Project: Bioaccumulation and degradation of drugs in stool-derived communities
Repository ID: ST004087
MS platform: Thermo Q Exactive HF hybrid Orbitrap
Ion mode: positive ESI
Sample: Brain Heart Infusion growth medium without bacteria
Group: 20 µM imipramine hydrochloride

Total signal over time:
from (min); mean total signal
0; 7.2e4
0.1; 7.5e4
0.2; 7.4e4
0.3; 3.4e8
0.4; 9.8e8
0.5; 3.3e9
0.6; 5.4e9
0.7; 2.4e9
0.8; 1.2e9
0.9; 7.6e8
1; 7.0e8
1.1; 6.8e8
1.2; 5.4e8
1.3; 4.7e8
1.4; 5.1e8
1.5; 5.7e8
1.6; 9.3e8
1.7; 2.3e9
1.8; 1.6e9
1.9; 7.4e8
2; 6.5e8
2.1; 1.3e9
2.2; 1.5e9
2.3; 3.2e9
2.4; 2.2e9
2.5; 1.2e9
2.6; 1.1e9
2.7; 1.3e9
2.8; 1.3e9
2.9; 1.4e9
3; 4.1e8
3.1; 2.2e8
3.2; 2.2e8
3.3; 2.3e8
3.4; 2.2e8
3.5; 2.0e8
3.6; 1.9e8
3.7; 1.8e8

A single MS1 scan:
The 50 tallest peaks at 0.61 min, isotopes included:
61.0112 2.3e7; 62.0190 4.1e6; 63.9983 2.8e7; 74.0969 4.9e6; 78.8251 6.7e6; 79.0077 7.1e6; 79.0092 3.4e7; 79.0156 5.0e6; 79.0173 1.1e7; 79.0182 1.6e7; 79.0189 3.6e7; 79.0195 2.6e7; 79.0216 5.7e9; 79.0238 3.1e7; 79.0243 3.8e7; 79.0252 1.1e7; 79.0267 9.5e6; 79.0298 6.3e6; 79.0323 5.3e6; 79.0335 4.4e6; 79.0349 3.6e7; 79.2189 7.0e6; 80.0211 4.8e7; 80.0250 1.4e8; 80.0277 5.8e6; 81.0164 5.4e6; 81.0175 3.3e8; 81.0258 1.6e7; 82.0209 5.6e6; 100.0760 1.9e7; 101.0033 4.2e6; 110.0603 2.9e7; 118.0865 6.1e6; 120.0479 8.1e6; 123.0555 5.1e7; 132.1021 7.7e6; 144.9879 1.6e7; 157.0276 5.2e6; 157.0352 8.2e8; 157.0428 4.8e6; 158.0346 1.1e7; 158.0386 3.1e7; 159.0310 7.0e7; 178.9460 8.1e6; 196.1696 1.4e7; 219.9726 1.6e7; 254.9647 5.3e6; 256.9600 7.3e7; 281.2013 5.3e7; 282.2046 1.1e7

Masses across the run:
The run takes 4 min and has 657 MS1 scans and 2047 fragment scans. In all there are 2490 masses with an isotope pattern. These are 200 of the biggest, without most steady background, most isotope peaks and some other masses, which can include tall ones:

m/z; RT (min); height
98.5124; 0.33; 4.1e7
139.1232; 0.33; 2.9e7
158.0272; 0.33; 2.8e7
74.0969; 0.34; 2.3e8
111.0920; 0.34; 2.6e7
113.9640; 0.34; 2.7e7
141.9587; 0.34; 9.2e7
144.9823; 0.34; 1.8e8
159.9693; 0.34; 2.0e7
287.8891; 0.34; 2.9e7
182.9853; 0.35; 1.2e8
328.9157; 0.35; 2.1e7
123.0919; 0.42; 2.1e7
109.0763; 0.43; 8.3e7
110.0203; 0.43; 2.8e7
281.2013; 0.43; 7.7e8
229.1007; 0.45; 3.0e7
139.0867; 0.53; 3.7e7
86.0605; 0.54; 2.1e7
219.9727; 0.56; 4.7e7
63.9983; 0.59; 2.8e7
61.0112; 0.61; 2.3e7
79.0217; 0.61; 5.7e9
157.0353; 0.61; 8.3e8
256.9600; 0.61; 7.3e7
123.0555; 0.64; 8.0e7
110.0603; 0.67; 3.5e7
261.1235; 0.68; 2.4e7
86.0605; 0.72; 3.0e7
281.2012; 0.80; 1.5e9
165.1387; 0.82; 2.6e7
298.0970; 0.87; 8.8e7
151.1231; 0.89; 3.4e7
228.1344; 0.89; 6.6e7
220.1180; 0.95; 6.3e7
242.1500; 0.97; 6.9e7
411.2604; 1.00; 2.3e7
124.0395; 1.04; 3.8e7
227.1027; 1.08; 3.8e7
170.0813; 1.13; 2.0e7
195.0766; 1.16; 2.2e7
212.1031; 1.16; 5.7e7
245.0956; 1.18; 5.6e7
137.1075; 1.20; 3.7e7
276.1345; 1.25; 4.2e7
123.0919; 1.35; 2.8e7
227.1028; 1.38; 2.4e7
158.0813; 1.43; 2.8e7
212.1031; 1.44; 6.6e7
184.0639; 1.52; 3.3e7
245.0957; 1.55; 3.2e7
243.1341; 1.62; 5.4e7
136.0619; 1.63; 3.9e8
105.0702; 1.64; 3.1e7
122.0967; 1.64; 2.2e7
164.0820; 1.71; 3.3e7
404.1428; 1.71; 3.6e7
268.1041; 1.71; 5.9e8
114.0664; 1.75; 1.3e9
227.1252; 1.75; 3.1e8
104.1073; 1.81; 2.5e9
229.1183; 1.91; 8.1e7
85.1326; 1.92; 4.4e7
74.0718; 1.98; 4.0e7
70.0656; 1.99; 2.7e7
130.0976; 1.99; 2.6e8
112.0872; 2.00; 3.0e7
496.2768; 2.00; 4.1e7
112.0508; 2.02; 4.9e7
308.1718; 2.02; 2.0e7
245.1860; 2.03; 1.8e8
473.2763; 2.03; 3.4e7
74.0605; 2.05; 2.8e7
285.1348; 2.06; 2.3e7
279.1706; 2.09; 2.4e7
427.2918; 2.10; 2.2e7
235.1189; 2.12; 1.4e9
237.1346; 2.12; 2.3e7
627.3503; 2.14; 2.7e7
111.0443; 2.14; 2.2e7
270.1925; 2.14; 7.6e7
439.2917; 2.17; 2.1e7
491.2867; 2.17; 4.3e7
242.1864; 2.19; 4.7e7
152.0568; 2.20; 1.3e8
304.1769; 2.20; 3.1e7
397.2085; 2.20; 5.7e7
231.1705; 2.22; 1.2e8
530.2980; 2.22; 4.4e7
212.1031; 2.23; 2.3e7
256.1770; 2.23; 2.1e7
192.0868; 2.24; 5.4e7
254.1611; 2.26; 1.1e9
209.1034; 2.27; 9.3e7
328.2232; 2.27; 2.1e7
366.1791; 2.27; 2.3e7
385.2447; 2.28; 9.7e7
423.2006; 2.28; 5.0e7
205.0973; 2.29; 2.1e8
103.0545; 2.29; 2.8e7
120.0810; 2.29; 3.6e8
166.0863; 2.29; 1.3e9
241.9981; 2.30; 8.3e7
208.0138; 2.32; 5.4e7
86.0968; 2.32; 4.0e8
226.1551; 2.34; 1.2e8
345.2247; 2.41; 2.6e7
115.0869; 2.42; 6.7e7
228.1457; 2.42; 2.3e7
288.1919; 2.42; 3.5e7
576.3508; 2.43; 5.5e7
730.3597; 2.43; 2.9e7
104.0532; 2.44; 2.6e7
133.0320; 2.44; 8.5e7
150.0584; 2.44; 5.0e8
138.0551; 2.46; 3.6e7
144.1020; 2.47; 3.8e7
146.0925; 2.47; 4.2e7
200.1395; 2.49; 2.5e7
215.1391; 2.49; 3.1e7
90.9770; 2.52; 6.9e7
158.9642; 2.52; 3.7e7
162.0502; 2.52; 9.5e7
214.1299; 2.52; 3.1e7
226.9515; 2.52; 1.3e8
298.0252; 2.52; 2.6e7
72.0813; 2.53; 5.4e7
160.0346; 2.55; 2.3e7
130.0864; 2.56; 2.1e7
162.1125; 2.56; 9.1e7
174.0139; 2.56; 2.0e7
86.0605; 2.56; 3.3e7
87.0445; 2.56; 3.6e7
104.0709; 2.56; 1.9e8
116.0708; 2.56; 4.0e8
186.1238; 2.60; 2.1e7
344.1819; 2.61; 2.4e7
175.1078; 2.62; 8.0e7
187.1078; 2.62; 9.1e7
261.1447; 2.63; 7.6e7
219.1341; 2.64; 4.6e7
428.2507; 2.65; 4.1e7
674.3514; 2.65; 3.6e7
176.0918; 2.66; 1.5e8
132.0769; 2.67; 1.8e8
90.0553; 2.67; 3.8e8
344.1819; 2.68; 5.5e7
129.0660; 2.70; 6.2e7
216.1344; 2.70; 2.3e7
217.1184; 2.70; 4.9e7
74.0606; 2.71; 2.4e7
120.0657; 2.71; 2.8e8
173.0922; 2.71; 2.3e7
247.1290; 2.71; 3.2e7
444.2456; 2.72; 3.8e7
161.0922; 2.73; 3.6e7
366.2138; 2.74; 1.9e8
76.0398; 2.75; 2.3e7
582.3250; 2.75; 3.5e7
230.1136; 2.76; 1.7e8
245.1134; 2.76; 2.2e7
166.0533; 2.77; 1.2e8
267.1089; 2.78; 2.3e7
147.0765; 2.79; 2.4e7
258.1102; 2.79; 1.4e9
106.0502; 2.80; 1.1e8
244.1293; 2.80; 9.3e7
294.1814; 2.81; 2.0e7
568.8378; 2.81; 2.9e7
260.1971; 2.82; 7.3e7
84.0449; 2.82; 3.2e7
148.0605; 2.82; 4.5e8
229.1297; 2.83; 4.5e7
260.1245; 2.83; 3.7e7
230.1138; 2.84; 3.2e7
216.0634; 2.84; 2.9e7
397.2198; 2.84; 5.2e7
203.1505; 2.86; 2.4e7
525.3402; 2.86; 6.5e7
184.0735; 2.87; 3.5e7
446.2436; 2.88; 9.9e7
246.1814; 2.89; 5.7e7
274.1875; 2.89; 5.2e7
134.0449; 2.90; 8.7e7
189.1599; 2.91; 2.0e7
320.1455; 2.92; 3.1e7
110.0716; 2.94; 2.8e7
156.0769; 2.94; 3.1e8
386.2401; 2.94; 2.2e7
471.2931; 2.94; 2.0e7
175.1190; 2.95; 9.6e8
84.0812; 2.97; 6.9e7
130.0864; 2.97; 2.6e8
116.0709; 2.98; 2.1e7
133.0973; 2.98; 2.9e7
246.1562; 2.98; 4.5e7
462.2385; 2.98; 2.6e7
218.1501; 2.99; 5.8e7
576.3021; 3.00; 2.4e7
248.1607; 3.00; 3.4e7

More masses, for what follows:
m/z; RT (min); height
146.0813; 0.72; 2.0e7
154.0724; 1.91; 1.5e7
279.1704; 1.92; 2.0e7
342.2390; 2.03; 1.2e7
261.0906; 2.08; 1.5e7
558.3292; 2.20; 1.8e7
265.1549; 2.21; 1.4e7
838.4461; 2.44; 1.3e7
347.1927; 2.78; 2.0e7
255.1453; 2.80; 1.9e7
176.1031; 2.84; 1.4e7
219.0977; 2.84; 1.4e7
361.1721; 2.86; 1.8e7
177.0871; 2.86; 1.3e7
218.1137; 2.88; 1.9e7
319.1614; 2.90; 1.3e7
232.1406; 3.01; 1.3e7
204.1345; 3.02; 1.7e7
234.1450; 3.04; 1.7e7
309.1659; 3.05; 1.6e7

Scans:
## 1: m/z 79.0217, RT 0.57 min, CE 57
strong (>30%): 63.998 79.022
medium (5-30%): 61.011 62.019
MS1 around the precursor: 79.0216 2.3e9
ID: Dimethyl sulfoxide, C[S+](C)[O-]; C2H6OS, [M+H]+. No standard was run. Estimated probability 0.90.
Structure candidates for C2H6OS [M+H]+, most likely first: Dimethyl sulfoxide, C[S+](C)[O-], p=90%; not listed, p=10%
Peak assignments: 61.011 C2H5S+ (loss of H2O); 79.022 precursor

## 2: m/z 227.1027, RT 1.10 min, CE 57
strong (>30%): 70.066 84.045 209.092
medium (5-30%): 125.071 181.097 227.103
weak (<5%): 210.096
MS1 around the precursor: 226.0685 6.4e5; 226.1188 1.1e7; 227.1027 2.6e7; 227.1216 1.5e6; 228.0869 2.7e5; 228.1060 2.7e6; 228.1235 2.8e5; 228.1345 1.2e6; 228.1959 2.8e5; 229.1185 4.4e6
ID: [M+H]+ of C10H14N2O4; a weak lead is Cyclo(Pro-Glu), O=C(O)CCC1NC(=O)C2CCCN2C1=O or something close to it. Estimated probability 0.64. Class: Carboxylic acids and derivatives.
Peak assignments: 70.066 C4H8N+ (loss of C6H7NO4); 84.045 C4H6NO+ (loss of C6H9NO3); 125.071 C6H9N2O+ (loss of C4H6O3); 181.097 C9H13N2O2+ (loss of CH2O2); 209.092 C10H13N2O3+ (loss of H2O); 227.103 precursor

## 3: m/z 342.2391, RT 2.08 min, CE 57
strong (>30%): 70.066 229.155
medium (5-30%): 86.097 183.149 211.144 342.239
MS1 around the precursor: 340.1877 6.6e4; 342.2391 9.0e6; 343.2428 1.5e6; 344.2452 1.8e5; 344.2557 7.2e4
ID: Level 2: diprotin A | C17H31N3O4 | [M+H]+ | CCC(C)C(N)C(=O)N1CCCC1C(=O)NC(C(=O)O)C(C)CC A positional isomer or stereoisomer could give the same spectrum. Belongs to Organic acids and derivatives / Carboxylic acids and derivatives.
Peak assignments: 70.066 C4H8N+; 86.097 C5H12N+; 183.149 C10H19N2O+ (loss of C7H13NO3); 211.144 C11H19N2O2+ (loss of C6H13NO2); 229.155 C11H21N2O3+ (loss of C6H11NO); 342.239 precursor

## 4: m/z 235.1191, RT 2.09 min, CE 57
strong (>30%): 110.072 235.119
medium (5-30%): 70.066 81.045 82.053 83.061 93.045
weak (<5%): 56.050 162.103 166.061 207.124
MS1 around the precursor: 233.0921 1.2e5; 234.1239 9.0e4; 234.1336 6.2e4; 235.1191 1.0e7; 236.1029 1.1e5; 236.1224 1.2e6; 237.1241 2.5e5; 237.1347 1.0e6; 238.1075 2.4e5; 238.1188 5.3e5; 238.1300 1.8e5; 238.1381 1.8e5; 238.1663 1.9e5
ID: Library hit: Cyclo(his-pro); C11H14N4O2; [M+H]+; c1(CC2NC(=O)C3CCCN3C2=O)cnc[nH]1. Belongs to Carboxylic acids and derivatives.
Peak assignments: 56.050 C3H6N+ (loss of C8H9N3O2); 70.066 C4H8N+ pyrrolinium (proline/pyrrolidine immonium); 81.045 C4H5N2+ (piece *Cc1cnc[nH]1); 83.061 C4H7N2+ (piece *Cc1cnc[nH]1); 93.045 C5H5N2+ (loss of C6H10N2O2); 110.072 C5H8N3+ histidine immonium; 162.103 C9H12N3+ (loss of C2H3NO2); 166.061 C7H8N3O2+ (loss of C4H7N); 207.124 C10H15N4O+ (loss of CO); 235.119 precursor

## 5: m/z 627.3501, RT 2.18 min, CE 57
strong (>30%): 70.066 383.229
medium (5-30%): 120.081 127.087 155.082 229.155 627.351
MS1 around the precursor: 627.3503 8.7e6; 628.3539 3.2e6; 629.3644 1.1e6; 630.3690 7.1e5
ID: [M+H]+ of C32H46N6O7; probably Isoleucine, L-prolyl-phenylalanyl-prolylglycyl-prolyl-, CCC(C)C(NC(=O)C1CCCN1C(=O)CNC(=O)C1CCCN1C(=O)C(Cc1ccccc1)NC(=O)C1CCCN1)C(=O)O or a near isomer. Estimated probability 0.73.
Peak assignments: 70.066 C4H8N+; 120.081 C8H10N+; 127.087 C6H11N2O+; 155.082 C7H11N2O2+; 229.155 C11H21N2O3+; 383.229 C18H31N4O5+; 627.351 precursor

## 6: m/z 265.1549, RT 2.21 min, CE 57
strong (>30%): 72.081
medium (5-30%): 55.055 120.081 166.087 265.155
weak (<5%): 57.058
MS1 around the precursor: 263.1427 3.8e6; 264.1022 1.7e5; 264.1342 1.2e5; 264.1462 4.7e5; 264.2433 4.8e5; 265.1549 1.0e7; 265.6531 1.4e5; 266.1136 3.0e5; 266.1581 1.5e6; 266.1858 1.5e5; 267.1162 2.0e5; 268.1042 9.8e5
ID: [M+H]+, C14H20N2O3, CC(C)C(N)C(=O)NC(Cc1ccccc1)C(=O)O, Valylphenylalanine [level 2].
Peak assignments: 55.055 C4H7+; 72.081 C4H10N+ valine immonium; 120.081 C8H10N+ phenylalanine immonium; 166.087 C9H12NO2+ (piece *NC(Cc1ccccc1)C(=O)O); 265.155 precursor

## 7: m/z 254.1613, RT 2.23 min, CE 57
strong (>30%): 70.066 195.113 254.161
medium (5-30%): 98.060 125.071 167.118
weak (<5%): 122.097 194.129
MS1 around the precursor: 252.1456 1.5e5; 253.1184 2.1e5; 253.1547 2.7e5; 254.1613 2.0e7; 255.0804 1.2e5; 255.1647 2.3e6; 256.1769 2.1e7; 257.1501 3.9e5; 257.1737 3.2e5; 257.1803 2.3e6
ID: [M+H]+ of C11H19N5O2; a weak lead is Verpacamide A, NC(N)=NCCCC1NC(=O)C2CCCN2C1=O or something close to it. Estimated probability 0.66. Class: Carboxylic acids and derivatives.
Peak assignments: 70.066 C4H8N+ (loss of C7H12N4O2); 98.060 C5H8NO+ (loss of C6H12N4O); 122.097 C8H12N+ (loss of C3H8N4O2); 125.071 C6H9N2O+ (loss of C5H11N3O); 167.118 C9H15N2O+ (loss of C2H5N3O); 194.129 C10H16N3O+ (loss of CH4N2O); 195.113 C10H15N2O2+ (loss of CH5N3); 254.161 precursor

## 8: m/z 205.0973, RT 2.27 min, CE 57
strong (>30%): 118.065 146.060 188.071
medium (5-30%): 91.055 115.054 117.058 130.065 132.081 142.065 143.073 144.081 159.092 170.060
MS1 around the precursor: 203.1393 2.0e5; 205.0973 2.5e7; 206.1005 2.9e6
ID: Neutral formula C11H12N2O2 ([M+H]+); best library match Tryptophan, SMILES NC(Cc1c[nH]c2ccccc12)C(=O)O. No standard was run, so an isomer is possible. (Organoheterocyclic compounds > Indoles and derivatives).
Peak assignments: 91.055 C7H7+ (loss of C4H6N2O2); 115.054 C9H7+ (loss of C2H6N2O2); 117.058 C8H7N+•; 118.065 C8H8N+ (piece *c1c[nH]c2ccccc12); 130.065 C9H8N+ indolylmethyl (quinolinium); 132.081 C9H10N+ (piece *Cc1c[nH]c2ccccc12); 142.065 C10H8N+ (loss of CH5NO2); 143.073 C10H9N+•; 144.081 C10H10N+ (loss of CH3NO2); 146.060 C9H8NO+ (loss of C2H5NO); 159.092 C10H11N2+ tryptophan immonium; 170.060 C11H8NO+ (loss of H2O + NH3); 188.071 C11H10NO2+ (loss of NH3)

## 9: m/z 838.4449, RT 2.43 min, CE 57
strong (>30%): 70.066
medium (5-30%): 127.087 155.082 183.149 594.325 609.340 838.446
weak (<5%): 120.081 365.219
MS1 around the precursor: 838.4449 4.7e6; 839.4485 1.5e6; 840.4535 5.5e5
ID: [M+H]+ of C41H59N9O10; a weak lead is CCC(C)C(NC(=O)C1CCCN1C(=O)CNC(=O)C1CCCN1C(=O)C(Cc1ccccc1)NC(=O)C1CCCN1)C(=O)N1CCCC1C(=O)NC(CC(N)=O)C(=O)O or something close to it. Estimated probability 0.50.
Structure candidates for C41H59N9O10 [M+H]+, most likely first: CCC(C)C(NC(=O)C1CCCN1C(=O)CNC(=O)C1CCCN1C(=O)C(Cc1ccccc1)NC(=O)C1CCCN1)C(=O)N1CCCC1C(=O)NC(CC(N)=O)C(=O)O, p=42%; CC(C)CC(NC(=O)C1CCCN1C(=O)CNC(=O)C1CCCN1C(=O)C(Cc1ccccc1)NC(=O)C1CCCN1)C(=O)N1CCCC1C(=O)NC(CC(N)=O)C(=O)O (in silico), p=3%; not listed, p=55%
Peak assignments: 70.066 C4H8N+; 120.081 C8H10N+; 127.087 C6H11N2O+; 155.082 C7H11N2O2+; 183.149 C10H19N2O+; 838.446 precursor

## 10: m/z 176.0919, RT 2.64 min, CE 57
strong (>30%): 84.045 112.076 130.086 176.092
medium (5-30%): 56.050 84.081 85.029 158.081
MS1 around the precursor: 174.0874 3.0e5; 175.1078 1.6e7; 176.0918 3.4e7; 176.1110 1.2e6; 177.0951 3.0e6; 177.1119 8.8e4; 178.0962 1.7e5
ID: [M+H]+ of C7H13NO4; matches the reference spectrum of CCNC(CCC(=O)O)C(=O)O.
Peak assignments: 84.045 C4H6NO+ (loss of C3H8O3); 84.081 C5H10N+ (loss of C2H4O4); 85.029 C4H5O2+ (loss of C3H9NO2); 112.076 C6H10NO+ (loss of CH2O2 + H2O); 130.086 C6H12NO2+ (loss of CH2O2); 158.081 C7H12NO3+ (loss of H2O); 176.092 precursor

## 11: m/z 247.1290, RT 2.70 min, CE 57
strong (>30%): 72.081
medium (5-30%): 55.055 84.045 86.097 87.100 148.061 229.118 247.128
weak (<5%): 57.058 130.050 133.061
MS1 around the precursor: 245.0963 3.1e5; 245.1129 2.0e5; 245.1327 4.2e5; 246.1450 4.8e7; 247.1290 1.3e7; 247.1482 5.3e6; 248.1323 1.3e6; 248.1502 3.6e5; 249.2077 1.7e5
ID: [M+H]+ of C10H18N2O5. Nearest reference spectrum Val-Glu, CC(C)C(N)C(=O)NC(CCC(=O)O)C(=O)O; the fit is partial, so an isomer is as likely. Class: Carboxylic acids and derivatives.
Peak assignments: 55.055 C4H7+ (loss of C6H12N2O5); 72.081 C4H10N+ (loss of C6H9NO5); 84.045 C4H6NO+ (loss of C6H13NO4); 130.050 C5H8NO3+ (loss of C5H11NO2); 148.061 C5H10NO4+ (loss of C5H9NO); 247.128 precursor

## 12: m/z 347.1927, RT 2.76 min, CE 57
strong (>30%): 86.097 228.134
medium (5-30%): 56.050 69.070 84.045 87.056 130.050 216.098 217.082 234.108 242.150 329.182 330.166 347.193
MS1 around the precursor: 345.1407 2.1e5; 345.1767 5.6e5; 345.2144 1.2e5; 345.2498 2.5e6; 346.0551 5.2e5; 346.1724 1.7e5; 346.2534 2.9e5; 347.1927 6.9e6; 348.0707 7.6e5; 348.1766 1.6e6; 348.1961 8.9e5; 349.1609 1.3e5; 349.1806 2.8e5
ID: [M+H]+ of C14H26N4O6; a weak lead is Ile-Asn-Thr, CCC(C)C(N)C(=O)NC(CC(N)=O)C(=O)NC(C(=O)O)C(C)O or something close to it. Estimated probability 0.52.
Structure candidates for C14H26N4O6 [M+H]+, most likely first: Ile-Asn-Thr, CCC(C)C(N)C(=O)NC(CC(N)=O)C(=O)NC(C(=O)O)C(C)O, p=42%; Leu-Asn-Thr, CC(C)CC(N)C(=O)NC(CC(N)=O)C(=O)NC(C(=O)O)C(C)O, p=7%; not listed, p=51%
Peak assignments: 56.050 C3H6N+; 69.070 C5H9+; 84.045 C4H6NO+; 86.097 C5H12N+; 87.056 C3H7N2O+; 130.050 C5H8NO3+; 216.098 C8H14N3O4+ (loss of C6H13NO2); 217.082 C8H13N2O5+ (loss of C6H14N2O); 228.134 C10H18N3O3+ (loss of C4H9NO3); 234.108 C8H16N3O5+ (loss of C6H11NO); 242.150 C11H20N3O3+ (loss of C3H7NO3); 330.166 C14H24N3O6+ (loss of NH3); 347.193 precursor

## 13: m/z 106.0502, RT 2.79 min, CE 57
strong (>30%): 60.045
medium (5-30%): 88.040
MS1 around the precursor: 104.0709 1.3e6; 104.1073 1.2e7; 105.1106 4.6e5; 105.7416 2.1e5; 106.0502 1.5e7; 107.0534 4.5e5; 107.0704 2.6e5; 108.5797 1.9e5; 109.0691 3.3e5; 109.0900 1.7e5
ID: SERINE, NC(CO)C(=O)O; C3H7NO3, [M+H]+. No standard was run. Estimated probability 0.92. Class: Carboxylic acids and derivatives.
Structure candidates for C3H7NO3 [M+H]+, most likely first: SERINE, NC(CO)C(=O)O, p=92%; not listed, p=8%
Peak assignments: 60.045 C2H6NO+ (loss of CH2O2); 88.040 C3H6NO2+ (loss of H2O)

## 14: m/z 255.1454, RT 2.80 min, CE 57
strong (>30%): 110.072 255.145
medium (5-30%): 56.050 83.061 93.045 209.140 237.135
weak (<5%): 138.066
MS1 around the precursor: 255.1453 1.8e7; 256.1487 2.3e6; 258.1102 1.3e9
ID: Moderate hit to histidyl-dl-valine, CC(C)C(NC(=O)C(N)Cc1c[nH]cn1)C(=O)O; C11H18N4O3 as [M+H]+. The formula is firmer than the structure. Belongs to Organic acids and derivatives > Carboxylic acids and derivatives.
Peak assignments: 83.061 C4H7N2+ (loss of C7H12N2O3); 93.045 C5H5N2+ (loss of C6H14N2O3); 110.072 C5H8N3+ (loss of C6H11NO3); 138.066 C6H8N3O+ (loss of C5H11NO2); 209.140 C10H17N4O+ (loss of CH2O2); 237.135 C11H17N4O2+ (loss of H2O); 255.145 precursor

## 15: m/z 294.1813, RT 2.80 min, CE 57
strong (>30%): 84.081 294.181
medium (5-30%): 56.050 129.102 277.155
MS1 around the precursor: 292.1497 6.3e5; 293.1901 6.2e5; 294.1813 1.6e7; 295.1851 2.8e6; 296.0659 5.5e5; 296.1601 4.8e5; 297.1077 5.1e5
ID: [M+H]+ of C15H23N3O3; a weak lead is Lysylphenylalanine, NCCCCC(N)C(=O)NC(Cc1ccccc1)C(=O)O or something close to it. Estimated probability 0.59. Class: Carboxylic acids and derivatives.
Peak assignments: 56.050 C3H6N+; 84.081 C5H10N+; 129.102 C6H13N2O+ (loss of C9H11NO2); 277.155 C15H21N2O3+ (loss of NH3); 294.181 precursor

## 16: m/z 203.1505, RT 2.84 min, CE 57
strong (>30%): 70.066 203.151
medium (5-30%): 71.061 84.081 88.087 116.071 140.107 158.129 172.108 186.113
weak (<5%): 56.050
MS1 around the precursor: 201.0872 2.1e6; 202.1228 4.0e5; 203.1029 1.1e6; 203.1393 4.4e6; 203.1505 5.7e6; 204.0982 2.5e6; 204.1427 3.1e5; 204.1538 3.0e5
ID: Formula C8H18N4O2, ion [M+H]+. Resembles Symmetric dimethylarginine (CN=C(NC)NCCCC(N)C(=O)O) but not peak for peak; possibly an isomer. Could also be N,N-dimethylarginine (CN(C)C(=N)NCCCC(N)C(=O)O).
Peak assignments: 70.066 C4H8N+ (loss of C4H11N3O2); 71.061 C3H7N2+ (loss of C5H12N2O2); 88.087 C3H10N3+ (loss of C5H9NO2); 116.071 C5H10NO2+ (loss of C3H9N3); 158.129 C7H16N3O+ (loss of CH3NO); 172.108 C7H14N3O2+ (loss of CH5N); 203.151 precursor

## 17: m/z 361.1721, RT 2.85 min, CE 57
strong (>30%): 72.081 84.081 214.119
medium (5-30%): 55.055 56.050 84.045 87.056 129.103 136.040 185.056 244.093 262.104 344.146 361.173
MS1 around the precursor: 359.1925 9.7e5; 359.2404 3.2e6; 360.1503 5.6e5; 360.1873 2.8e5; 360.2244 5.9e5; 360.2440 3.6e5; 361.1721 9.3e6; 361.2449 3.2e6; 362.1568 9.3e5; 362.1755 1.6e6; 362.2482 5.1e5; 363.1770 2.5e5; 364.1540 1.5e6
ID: [M+H]+ of C14H24N4O7; a weak lead is Val-Asn-Glu, CC(C)C(N)C(=O)NC(CC(N)=O)C(=O)NC(CCC(=O)O)C(=O)O or something close to it. Estimated probability 0.59.
Peak assignments: 55.055 C4H7+; 56.050 C3H6N+; 72.081 C4H10N+; 84.045 C4H6NO+; 84.081 C5H10N+; 87.056 C3H7N2O+; 129.103 C6H13N2O+; 136.040 C7H6NO2+; 185.056 C7H9N2O4+ (loss of C7H16N2O3); 214.119 C9H16N3O3+ (loss of C5H9NO4); 244.093 C9H14N3O5+ (loss of C5H11NO2); 262.104 C9H16N3O6+ (loss of C5H9NO); 344.146 C14H22N3O7+ (loss of NH3); 361.173 precursor

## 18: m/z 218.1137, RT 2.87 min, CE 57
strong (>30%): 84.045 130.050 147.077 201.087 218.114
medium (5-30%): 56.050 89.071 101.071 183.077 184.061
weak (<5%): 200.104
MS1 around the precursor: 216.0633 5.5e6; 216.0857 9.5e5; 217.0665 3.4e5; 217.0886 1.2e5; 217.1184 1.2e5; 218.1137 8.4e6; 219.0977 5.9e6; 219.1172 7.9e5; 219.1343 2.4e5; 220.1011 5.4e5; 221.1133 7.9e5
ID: [M+H]+ of C8H15N3O4; a weak lead is Alanyl-l-glutamine, CC(N)C(=O)NC(CCC(N)=O)C(=O)O or something close to it. Estimated probability 0.66.
Peak assignments: 56.050 C3H6N+ (loss of C5H10N2O4); 84.045 C4H6NO+ (loss of C4H10N2O3); 89.071 C3H9N2O+ (loss of C5H7NO3); 101.071 C4H9N2O+ (loss of C4H7NO3); 130.050 C5H8NO3+ (loss of C3H8N2O); 147.077 C5H11N2O3+ (loss of C3H5NO); 183.077 C8H11N2O3+ (loss of H2O + NH3); 200.104 C8H14N3O3+ (loss of H2O); 201.087 C8H13N2O4+ (loss of NH3); 218.114 precursor

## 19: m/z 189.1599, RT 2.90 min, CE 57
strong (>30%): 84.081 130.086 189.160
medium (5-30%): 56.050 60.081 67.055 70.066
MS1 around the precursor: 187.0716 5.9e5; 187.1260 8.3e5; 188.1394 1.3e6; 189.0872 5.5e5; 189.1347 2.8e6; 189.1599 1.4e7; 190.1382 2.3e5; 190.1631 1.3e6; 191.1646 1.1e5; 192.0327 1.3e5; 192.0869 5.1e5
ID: [M+H]+ of Nepsilon,nepsilon,nepsilon-trimethyllysine (C9H20N2O2); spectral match. C[N+](C)(C)CCCCC(N)C(=O)[O-]. Compound class: Carboxylic acids and derivatives.
Peak assignments: 56.050 C3H6N+ (loss of C6H15NO2); 60.081 C3H10N+ protonated trimethylamine; 67.055 C5H7+; 84.081 C5H10N+ (loss of C4H11NO2); 130.086 C6H12NO2+ (loss of C3H9N); 189.160 precursor

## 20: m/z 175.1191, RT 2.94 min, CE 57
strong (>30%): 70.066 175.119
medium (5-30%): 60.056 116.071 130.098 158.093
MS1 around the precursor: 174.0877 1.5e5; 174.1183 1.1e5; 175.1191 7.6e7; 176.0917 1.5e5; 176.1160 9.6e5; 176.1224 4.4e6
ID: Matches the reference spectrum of Arginine. Formula C6H14N4O2, ion [M+H]+, structure N=C(N)NCCCC(N)C(=O)O. A positional isomer or stereoisomer could give the same spectrum.
Peak assignments: 70.066 C4H8N+ (loss of C2H7N3O2); 116.071 C5H10NO2+ (piece *CCCC(N)C(=O)O); 130.098 C5H12N3O+ (loss of CH3NO); 158.093 C6H12N3O2+ (loss of NH3); 175.119 precursor

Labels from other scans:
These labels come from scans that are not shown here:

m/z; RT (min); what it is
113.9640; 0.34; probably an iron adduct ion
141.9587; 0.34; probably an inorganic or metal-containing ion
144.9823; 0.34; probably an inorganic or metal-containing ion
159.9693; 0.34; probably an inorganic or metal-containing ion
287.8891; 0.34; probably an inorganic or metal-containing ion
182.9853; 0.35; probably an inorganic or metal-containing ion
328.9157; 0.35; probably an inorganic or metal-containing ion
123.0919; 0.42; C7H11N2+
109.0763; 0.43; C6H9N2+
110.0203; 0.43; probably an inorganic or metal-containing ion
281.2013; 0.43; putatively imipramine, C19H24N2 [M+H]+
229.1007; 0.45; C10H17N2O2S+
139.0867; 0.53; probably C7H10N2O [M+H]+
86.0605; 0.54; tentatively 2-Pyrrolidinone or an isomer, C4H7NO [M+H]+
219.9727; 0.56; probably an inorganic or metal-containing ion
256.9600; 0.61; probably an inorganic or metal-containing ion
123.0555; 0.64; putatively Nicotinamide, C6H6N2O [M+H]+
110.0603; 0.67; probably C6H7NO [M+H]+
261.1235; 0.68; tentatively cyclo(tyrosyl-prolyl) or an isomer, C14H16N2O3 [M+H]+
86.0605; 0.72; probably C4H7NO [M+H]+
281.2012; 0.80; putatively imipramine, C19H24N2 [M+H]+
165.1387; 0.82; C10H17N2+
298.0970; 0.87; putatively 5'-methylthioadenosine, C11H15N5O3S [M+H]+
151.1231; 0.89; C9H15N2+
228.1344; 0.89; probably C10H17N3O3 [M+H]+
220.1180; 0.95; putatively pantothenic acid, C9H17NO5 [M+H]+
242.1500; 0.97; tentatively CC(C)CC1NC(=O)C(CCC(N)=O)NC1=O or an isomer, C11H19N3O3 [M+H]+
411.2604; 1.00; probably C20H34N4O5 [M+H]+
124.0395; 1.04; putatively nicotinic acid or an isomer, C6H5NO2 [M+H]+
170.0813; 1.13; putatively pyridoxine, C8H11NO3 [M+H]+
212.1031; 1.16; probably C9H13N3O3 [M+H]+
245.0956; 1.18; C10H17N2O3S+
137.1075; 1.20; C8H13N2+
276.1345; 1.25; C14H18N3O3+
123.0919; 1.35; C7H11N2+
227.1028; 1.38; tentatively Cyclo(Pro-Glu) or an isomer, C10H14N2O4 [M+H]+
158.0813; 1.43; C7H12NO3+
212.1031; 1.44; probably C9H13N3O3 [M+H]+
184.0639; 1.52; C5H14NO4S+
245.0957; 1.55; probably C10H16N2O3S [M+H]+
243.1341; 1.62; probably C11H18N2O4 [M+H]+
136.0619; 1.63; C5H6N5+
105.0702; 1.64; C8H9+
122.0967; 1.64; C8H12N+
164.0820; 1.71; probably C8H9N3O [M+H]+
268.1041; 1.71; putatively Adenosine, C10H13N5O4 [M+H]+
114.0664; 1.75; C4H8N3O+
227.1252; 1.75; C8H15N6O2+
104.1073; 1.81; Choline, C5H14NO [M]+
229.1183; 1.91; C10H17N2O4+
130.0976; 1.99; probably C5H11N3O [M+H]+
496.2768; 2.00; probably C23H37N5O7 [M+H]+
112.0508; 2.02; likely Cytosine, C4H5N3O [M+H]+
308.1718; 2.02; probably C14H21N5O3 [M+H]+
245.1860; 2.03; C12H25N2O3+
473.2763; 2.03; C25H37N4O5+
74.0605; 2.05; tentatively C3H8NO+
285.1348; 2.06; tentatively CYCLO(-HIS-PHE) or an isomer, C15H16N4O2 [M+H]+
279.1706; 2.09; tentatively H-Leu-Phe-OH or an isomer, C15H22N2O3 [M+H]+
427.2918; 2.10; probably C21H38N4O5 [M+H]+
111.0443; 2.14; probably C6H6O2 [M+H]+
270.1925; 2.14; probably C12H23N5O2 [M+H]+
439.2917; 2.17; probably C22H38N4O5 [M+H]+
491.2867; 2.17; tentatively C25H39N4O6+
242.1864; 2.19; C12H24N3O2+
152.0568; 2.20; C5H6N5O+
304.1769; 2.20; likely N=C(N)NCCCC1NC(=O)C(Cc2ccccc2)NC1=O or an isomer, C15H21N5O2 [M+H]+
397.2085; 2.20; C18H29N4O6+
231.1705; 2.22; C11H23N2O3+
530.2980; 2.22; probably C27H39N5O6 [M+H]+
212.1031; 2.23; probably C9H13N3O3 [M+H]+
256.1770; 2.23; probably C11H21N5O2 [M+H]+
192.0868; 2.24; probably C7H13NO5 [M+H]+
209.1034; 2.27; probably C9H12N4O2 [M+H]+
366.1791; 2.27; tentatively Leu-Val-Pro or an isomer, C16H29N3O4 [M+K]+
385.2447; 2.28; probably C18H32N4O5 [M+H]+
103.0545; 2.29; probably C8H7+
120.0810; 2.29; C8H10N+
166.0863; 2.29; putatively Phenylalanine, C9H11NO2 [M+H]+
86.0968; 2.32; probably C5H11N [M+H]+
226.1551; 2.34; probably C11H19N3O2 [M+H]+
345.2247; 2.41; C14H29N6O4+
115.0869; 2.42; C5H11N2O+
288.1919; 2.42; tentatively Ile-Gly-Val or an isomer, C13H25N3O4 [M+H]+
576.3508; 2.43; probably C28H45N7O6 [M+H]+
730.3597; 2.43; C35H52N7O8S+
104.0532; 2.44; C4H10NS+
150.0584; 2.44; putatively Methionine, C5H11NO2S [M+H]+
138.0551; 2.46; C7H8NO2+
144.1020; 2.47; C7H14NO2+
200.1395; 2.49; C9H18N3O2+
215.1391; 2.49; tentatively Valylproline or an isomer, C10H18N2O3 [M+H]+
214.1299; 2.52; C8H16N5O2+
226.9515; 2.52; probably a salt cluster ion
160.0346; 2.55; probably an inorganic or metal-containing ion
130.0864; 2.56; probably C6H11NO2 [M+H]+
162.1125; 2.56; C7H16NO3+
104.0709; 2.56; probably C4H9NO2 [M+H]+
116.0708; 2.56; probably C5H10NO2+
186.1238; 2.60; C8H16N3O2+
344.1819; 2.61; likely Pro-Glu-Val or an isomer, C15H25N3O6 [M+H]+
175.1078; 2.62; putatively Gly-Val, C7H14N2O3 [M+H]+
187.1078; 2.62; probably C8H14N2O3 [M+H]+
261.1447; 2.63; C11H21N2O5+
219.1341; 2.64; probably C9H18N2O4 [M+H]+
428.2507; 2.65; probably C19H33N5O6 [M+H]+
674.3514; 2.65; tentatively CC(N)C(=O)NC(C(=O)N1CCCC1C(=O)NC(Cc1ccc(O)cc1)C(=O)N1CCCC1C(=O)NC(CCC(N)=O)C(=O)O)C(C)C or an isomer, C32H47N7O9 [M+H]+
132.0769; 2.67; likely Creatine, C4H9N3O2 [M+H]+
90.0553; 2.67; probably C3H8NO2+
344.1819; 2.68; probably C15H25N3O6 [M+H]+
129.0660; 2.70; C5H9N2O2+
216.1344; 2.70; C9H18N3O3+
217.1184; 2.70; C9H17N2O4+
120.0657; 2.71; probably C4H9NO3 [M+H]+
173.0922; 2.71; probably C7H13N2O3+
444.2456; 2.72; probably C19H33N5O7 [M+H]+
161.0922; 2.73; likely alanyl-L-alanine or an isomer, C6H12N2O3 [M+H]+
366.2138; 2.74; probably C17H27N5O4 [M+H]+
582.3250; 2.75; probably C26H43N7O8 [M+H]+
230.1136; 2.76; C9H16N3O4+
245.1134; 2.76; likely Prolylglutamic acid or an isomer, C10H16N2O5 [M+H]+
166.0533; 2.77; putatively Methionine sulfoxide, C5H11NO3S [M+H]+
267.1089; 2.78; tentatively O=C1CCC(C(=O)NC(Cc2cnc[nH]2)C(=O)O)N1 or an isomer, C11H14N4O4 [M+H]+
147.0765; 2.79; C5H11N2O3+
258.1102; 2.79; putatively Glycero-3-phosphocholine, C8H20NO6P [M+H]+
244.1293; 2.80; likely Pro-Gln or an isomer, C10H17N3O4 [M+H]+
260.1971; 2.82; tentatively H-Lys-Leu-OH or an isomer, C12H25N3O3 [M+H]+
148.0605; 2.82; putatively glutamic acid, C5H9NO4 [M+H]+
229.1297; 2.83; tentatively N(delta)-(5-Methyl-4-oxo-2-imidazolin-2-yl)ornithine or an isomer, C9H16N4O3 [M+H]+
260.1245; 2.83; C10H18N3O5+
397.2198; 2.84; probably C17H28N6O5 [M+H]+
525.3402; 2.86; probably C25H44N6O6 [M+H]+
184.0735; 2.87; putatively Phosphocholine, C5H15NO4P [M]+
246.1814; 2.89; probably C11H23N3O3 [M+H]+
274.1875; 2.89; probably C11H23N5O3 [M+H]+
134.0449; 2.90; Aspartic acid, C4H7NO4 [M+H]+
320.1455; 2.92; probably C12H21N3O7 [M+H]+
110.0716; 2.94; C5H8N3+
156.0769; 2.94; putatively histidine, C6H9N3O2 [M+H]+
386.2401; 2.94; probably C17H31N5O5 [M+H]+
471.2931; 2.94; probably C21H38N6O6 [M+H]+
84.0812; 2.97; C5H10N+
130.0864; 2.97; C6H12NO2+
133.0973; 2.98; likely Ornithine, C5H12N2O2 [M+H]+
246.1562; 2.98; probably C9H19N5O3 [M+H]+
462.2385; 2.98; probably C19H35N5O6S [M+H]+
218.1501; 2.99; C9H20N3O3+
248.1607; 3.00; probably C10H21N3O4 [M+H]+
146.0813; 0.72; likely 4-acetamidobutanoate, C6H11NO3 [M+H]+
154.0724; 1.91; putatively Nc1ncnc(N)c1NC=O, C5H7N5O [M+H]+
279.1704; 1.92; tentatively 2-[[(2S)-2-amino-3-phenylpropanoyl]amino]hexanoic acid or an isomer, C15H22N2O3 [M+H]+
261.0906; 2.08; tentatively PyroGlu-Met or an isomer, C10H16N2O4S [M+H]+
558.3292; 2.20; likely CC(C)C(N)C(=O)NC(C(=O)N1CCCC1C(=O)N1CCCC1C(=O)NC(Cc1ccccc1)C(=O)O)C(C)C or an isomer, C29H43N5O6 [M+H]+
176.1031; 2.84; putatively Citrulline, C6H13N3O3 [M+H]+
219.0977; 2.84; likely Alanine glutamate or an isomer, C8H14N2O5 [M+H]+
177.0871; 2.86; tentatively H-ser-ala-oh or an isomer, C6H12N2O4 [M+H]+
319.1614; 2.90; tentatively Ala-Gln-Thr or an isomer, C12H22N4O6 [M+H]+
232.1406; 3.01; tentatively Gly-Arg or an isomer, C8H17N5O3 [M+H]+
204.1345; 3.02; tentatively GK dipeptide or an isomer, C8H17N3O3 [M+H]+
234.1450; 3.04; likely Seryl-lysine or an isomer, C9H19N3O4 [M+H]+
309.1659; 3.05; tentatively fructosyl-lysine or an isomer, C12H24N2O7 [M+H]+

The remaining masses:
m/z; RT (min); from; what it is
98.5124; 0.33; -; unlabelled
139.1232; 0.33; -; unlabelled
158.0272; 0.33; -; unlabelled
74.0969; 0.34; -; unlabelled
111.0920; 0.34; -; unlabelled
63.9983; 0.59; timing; probably an in-source fragment of the molecule that gives 79.0217 (Dimethyl sulfoxide), usually a lab contaminant
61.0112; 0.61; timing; probably [M+H-H2O]+ of the molecule that gives 79.0217 (Dimethyl sulfoxide), usually a lab contaminant
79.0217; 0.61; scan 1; Dimethyl sulfoxide, C2H6OS [M+H]+, usually a lab contaminant
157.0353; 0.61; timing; probably [2M+H]+ of the molecule that gives 79.0217 (Dimethyl sulfoxide), usually a lab contaminant
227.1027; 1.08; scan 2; tentatively Cyclo(Pro-Glu) or an isomer, C10H14N2O4 [M+H]+
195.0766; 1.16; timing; probably [M+H-NH3]+ of the molecule that gives 212.1031 (C9H13N3O3)
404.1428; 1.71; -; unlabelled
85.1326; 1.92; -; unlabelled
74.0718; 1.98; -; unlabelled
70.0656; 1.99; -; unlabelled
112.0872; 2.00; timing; probably [M+H-H2O]+ of the molecule that gives 130.0976 (C5H11N3O)
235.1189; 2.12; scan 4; putatively Cyclo(his-pro), C11H14N4O2 [M+H]+
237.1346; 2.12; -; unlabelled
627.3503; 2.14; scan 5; likely Isoleucine, L-prolyl-phenylalanyl-prolylglycyl-prolyl- or an isomer, C32H46N6O7 [M+H]+
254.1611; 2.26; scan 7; tentatively Verpacamide A or an isomer, C11H19N5O2 [M+H]+
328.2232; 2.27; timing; probably [M+H]+ of the molecule that gives 366.1791 (tentatively Leu-Val-Pro or an isomer)
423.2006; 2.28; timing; probably [M+K]+ of the molecule that gives 385.2447 (C18H32N4O5)
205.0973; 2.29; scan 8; putatively Tryptophan, C11H12N2O2 [M+H]+
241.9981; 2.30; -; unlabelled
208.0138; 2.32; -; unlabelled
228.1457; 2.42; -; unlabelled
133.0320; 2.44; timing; probably [M+H-NH3]+ of the molecule that gives 150.0584 (putatively Methionine)
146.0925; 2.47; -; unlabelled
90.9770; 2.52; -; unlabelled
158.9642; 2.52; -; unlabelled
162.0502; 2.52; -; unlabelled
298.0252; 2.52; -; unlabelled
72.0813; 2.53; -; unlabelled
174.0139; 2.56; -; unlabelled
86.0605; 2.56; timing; probably [M+H-H2O]+ of the molecule that gives 104.0709 (C4H9NO2)
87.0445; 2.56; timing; probably [M+H-NH3]+ of the molecule that gives 104.0709 (C4H9NO2)
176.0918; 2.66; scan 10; putatively CCNC(CCC(=O)O)C(=O)O, C7H13NO4 [M+H]+
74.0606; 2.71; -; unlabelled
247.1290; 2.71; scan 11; tentatively Val-Glu or an isomer, C10H18N2O5 [M+H]+
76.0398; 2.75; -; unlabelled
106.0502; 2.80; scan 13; SERINE, C3H7NO3 [M+H]+
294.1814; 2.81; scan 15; tentatively Lysylphenylalanine or an isomer, C15H23N3O3 [M+H]+
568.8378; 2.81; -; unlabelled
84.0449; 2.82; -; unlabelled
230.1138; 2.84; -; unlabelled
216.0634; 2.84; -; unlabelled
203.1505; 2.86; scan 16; tentatively Symmetric dimethylarginine or an isomer, C8H18N4O2 [M+H]+
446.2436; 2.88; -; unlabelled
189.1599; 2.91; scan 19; putatively Nepsilon,nepsilon,nepsilon-trimethyllysine, C9H20N2O2 [M+H]+
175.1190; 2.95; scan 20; putatively Arginine, C6H14N4O2 [M+H]+
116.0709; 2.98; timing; probably [M+H-NH3]+ of the molecule that gives 133.0973 (likely Ornithine)
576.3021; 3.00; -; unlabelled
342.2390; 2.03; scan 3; putatively diprotin A or an isomer, C17H31N3O4 [M+H]+
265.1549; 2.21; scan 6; putatively Valylphenylalanine, C14H20N2O3 [M+H]+
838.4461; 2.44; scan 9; tentatively CCC(C)C(NC(=O)C1CCCN1C(=O)CNC(=O)C1CCCN1C(=O)C(Cc1ccccc1)NC(=O)C1CCCN1)C(=O)N1CCCC1C(=O)NC(CC(N)=O)C(=O)O or an isomer, C41H59N9O10 [M+H]+
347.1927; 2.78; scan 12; tentatively Ile-Asn-Thr or an isomer, C14H26N4O6 [M+H]+
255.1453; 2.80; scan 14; tentatively histidyl-dl-valine or an isomer, C11H18N4O3 [M+H]+
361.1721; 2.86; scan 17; tentatively Val-Asn-Glu or an isomer, C14H24N4O7 [M+H]+
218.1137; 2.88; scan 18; tentatively Alanyl-l-glutamine or an isomer, C8H15N3O4 [M+H]+

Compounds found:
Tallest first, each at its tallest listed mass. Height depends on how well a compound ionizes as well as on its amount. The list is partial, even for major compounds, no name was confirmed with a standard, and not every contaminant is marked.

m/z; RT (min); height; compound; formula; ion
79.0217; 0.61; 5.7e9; Dimethyl sulfoxide, usually a lab contaminant; C2H6OS; [M+H]+
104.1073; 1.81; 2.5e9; Choline; C5H14NO; [M]+
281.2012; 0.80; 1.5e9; putatively imipramine; C19H24N2; [M+H]+
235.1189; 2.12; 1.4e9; putatively Cyclo(his-pro); C11H14N4O2; [M+H]+
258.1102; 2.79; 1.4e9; putatively Glycero-3-phosphocholine; C8H20NO6P; [M+H]+
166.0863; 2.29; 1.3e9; putatively Phenylalanine; C9H11NO2; [M+H]+
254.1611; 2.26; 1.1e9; tentatively Verpacamide A or an isomer; C11H19N5O2; [M+H]+
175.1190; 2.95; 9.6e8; putatively Arginine; C6H14N4O2; [M+H]+
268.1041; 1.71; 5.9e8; putatively Adenosine; C10H13N5O4; [M+H]+
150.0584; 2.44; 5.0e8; putatively Methionine; C5H11NO2S; [M+H]+
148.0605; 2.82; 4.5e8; putatively glutamic acid; C5H9NO4; [M+H]+
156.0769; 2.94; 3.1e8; putatively histidine; C6H9N3O2; [M+H]+
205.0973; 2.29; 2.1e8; putatively Tryptophan; C11H12N2O2; [M+H]+
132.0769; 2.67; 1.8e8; likely Creatine; C4H9N3O2; [M+H]+
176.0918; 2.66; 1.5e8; putatively CCNC(CCC(=O)O)C(=O)O; C7H13NO4; [M+H]+
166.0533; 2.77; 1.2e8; putatively Methionine sulfoxide; C5H11NO3S; [M+H]+
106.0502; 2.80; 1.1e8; SERINE; C3H7NO3; [M+H]+
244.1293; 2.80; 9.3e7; likely Pro-Gln or an isomer; C10H17N3O4; [M+H]+
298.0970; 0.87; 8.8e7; putatively 5'-methylthioadenosine; C11H15N5O3S; [M+H]+
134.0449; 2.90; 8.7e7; Aspartic acid; C4H7NO4; [M+H]+
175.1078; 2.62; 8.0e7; putatively Gly-Val; C7H14N2O3; [M+H]+
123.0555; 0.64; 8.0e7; putatively Nicotinamide; C6H6N2O; [M+H]+
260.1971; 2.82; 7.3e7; tentatively H-Lys-Leu-OH or an isomer; C12H25N3O3; [M+H]+
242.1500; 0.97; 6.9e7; tentatively CC(C)CC1NC(=O)C(CCC(N)=O)NC1=O or an isomer; C11H19N3O3; [M+H]+
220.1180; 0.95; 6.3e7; putatively pantothenic acid; C9H17NO5; [M+H]+
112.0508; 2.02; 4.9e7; likely Cytosine; C4H5N3O; [M+H]+
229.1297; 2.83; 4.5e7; tentatively N(delta)-(5-Methyl-4-oxo-2-imidazolin-2-yl)ornithine or an isomer; C9H16N4O3; [M+H]+
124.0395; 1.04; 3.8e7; putatively nicotinic acid or an isomer; C6H5NO2; [M+H]+
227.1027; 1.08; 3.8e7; tentatively Cyclo(Pro-Glu) or an isomer; C10H14N2O4; [M+H]+
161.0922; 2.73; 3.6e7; likely alanyl-L-alanine or an isomer; C6H12N2O3; [M+H]+
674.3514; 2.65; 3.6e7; tentatively CC(N)C(=O)NC(C(=O)N1CCCC1C(=O)NC(Cc1ccc(O)cc1)C(=O)N1CCCC1C(=O)NC(CCC(N)=O)C(=O)O)C(C)C or an isomer; C32H47N7O9; [M+H]+
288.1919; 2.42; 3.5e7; tentatively Ile-Gly-Val or an isomer; C13H25N3O4; [M+H]+
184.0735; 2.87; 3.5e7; putatively Phosphocholine; C5H15NO4P; [M]+
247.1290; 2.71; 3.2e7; tentatively Val-Glu or an isomer; C10H18N2O5; [M+H]+
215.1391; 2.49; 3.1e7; tentatively Valylproline or an isomer; C10H18N2O3; [M+H]+
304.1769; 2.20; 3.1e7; likely N=C(N)NCCCC1NC(=O)C(Cc2ccccc2)NC1=O or an isomer; C15H21N5O2; [M+H]+
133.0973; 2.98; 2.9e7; likely Ornithine; C5H12N2O2; [M+H]+
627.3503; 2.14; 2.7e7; likely Isoleucine, L-prolyl-phenylalanyl-prolylglycyl-prolyl- or an isomer; C32H46N6O7; [M+H]+
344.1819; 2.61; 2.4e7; likely Pro-Glu-Val or an isomer; C15H25N3O6; [M+H]+
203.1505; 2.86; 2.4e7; tentatively Symmetric dimethylarginine or an isomer; C8H18N4O2; [M+H]+
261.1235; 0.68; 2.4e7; tentatively cyclo(tyrosyl-prolyl) or an isomer; C14H16N2O3; [M+H]+
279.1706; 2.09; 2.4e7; tentatively H-Leu-Phe-OH or an isomer; C15H22N2O3; [M+H]+
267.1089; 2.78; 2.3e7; tentatively O=C1CCC(C(=O)NC(Cc2cnc[nH]2)C(=O)O)N1 or an isomer; C11H14N4O4; [M+H]+
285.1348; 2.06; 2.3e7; tentatively CYCLO(-HIS-PHE) or an isomer; C15H16N4O2; [M+H]+
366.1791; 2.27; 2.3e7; tentatively Leu-Val-Pro or an isomer; C16H29N3O4; [M+K]+
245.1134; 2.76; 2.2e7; likely Prolylglutamic acid or an isomer; C10H16N2O5; [M+H]+
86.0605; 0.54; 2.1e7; tentatively 2-Pyrrolidinone or an isomer; C4H7NO; [M+H]+
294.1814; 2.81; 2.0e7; tentatively Lysylphenylalanine or an isomer; C15H23N3O3; [M+H]+
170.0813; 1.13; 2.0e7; putatively pyridoxine; C8H11NO3; [M+H]+
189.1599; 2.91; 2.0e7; putatively Nepsilon,nepsilon,nepsilon-trimethyllysine; C9H20N2O2; [M+H]+
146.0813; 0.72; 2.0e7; likely 4-acetamidobutanoate; C6H11NO3; [M+H]+
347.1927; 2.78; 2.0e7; tentatively Ile-Asn-Thr or an isomer; C14H26N4O6; [M+H]+
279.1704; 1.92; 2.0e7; tentatively 2-[[(2S)-2-amino-3-phenylpropanoyl]amino]hexanoic acid or an isomer; C15H22N2O3; [M+H]+
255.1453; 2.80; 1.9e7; tentatively histidyl-dl-valine or an isomer; C11H18N4O3; [M+H]+
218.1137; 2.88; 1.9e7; tentatively Alanyl-l-glutamine or an isomer; C8H15N3O4; [M+H]+
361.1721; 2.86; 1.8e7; tentatively Val-Asn-Glu or an isomer; C14H24N4O7; [M+H]+
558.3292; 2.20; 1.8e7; likely CC(C)C(N)C(=O)NC(C(=O)N1CCCC1C(=O)N1CCCC1C(=O)NC(Cc1ccccc1)C(=O)O)C(C)C or an isomer; C29H43N5O6; [M+H]+
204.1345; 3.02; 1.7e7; tentatively GK dipeptide or an isomer; C8H17N3O3; [M+H]+
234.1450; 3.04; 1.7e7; likely Seryl-lysine or an isomer; C9H19N3O4; [M+H]+
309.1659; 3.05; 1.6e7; tentatively fructosyl-lysine or an isomer; C12H24N2O7; [M+H]+
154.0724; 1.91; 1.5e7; putatively Nc1ncnc(N)c1NC=O; C5H7N5O; [M+H]+
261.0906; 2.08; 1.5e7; tentatively PyroGlu-Met or an isomer; C10H16N2O4S; [M+H]+
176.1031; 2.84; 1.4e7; putatively Citrulline; C6H13N3O3; [M+H]+
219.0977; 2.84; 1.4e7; likely Alanine glutamate or an isomer; C8H14N2O5; [M+H]+
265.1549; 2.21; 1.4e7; putatively Valylphenylalanine; C14H20N2O3; [M+H]+
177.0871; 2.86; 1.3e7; tentatively H-ser-ala-oh or an isomer; C6H12N2O4; [M+H]+
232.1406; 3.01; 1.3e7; tentatively Gly-Arg or an isomer; C8H17N5O3; [M+H]+
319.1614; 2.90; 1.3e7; tentatively Ala-Gln-Thr or an isomer; C12H22N4O6; [M+H]+
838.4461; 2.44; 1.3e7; tentatively CCC(C)C(NC(=O)C1CCCN1C(=O)CNC(=O)C1CCCN1C(=O)C(Cc1ccccc1)NC(=O)C1CCCN1)C(=O)N1CCCC1C(=O)NC(CC(N)=O)C(=O)O or an isomer; C41H59N9O10; [M+H]+
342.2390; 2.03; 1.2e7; putatively diprotin A or an isomer; C17H31N3O4; [M+H]+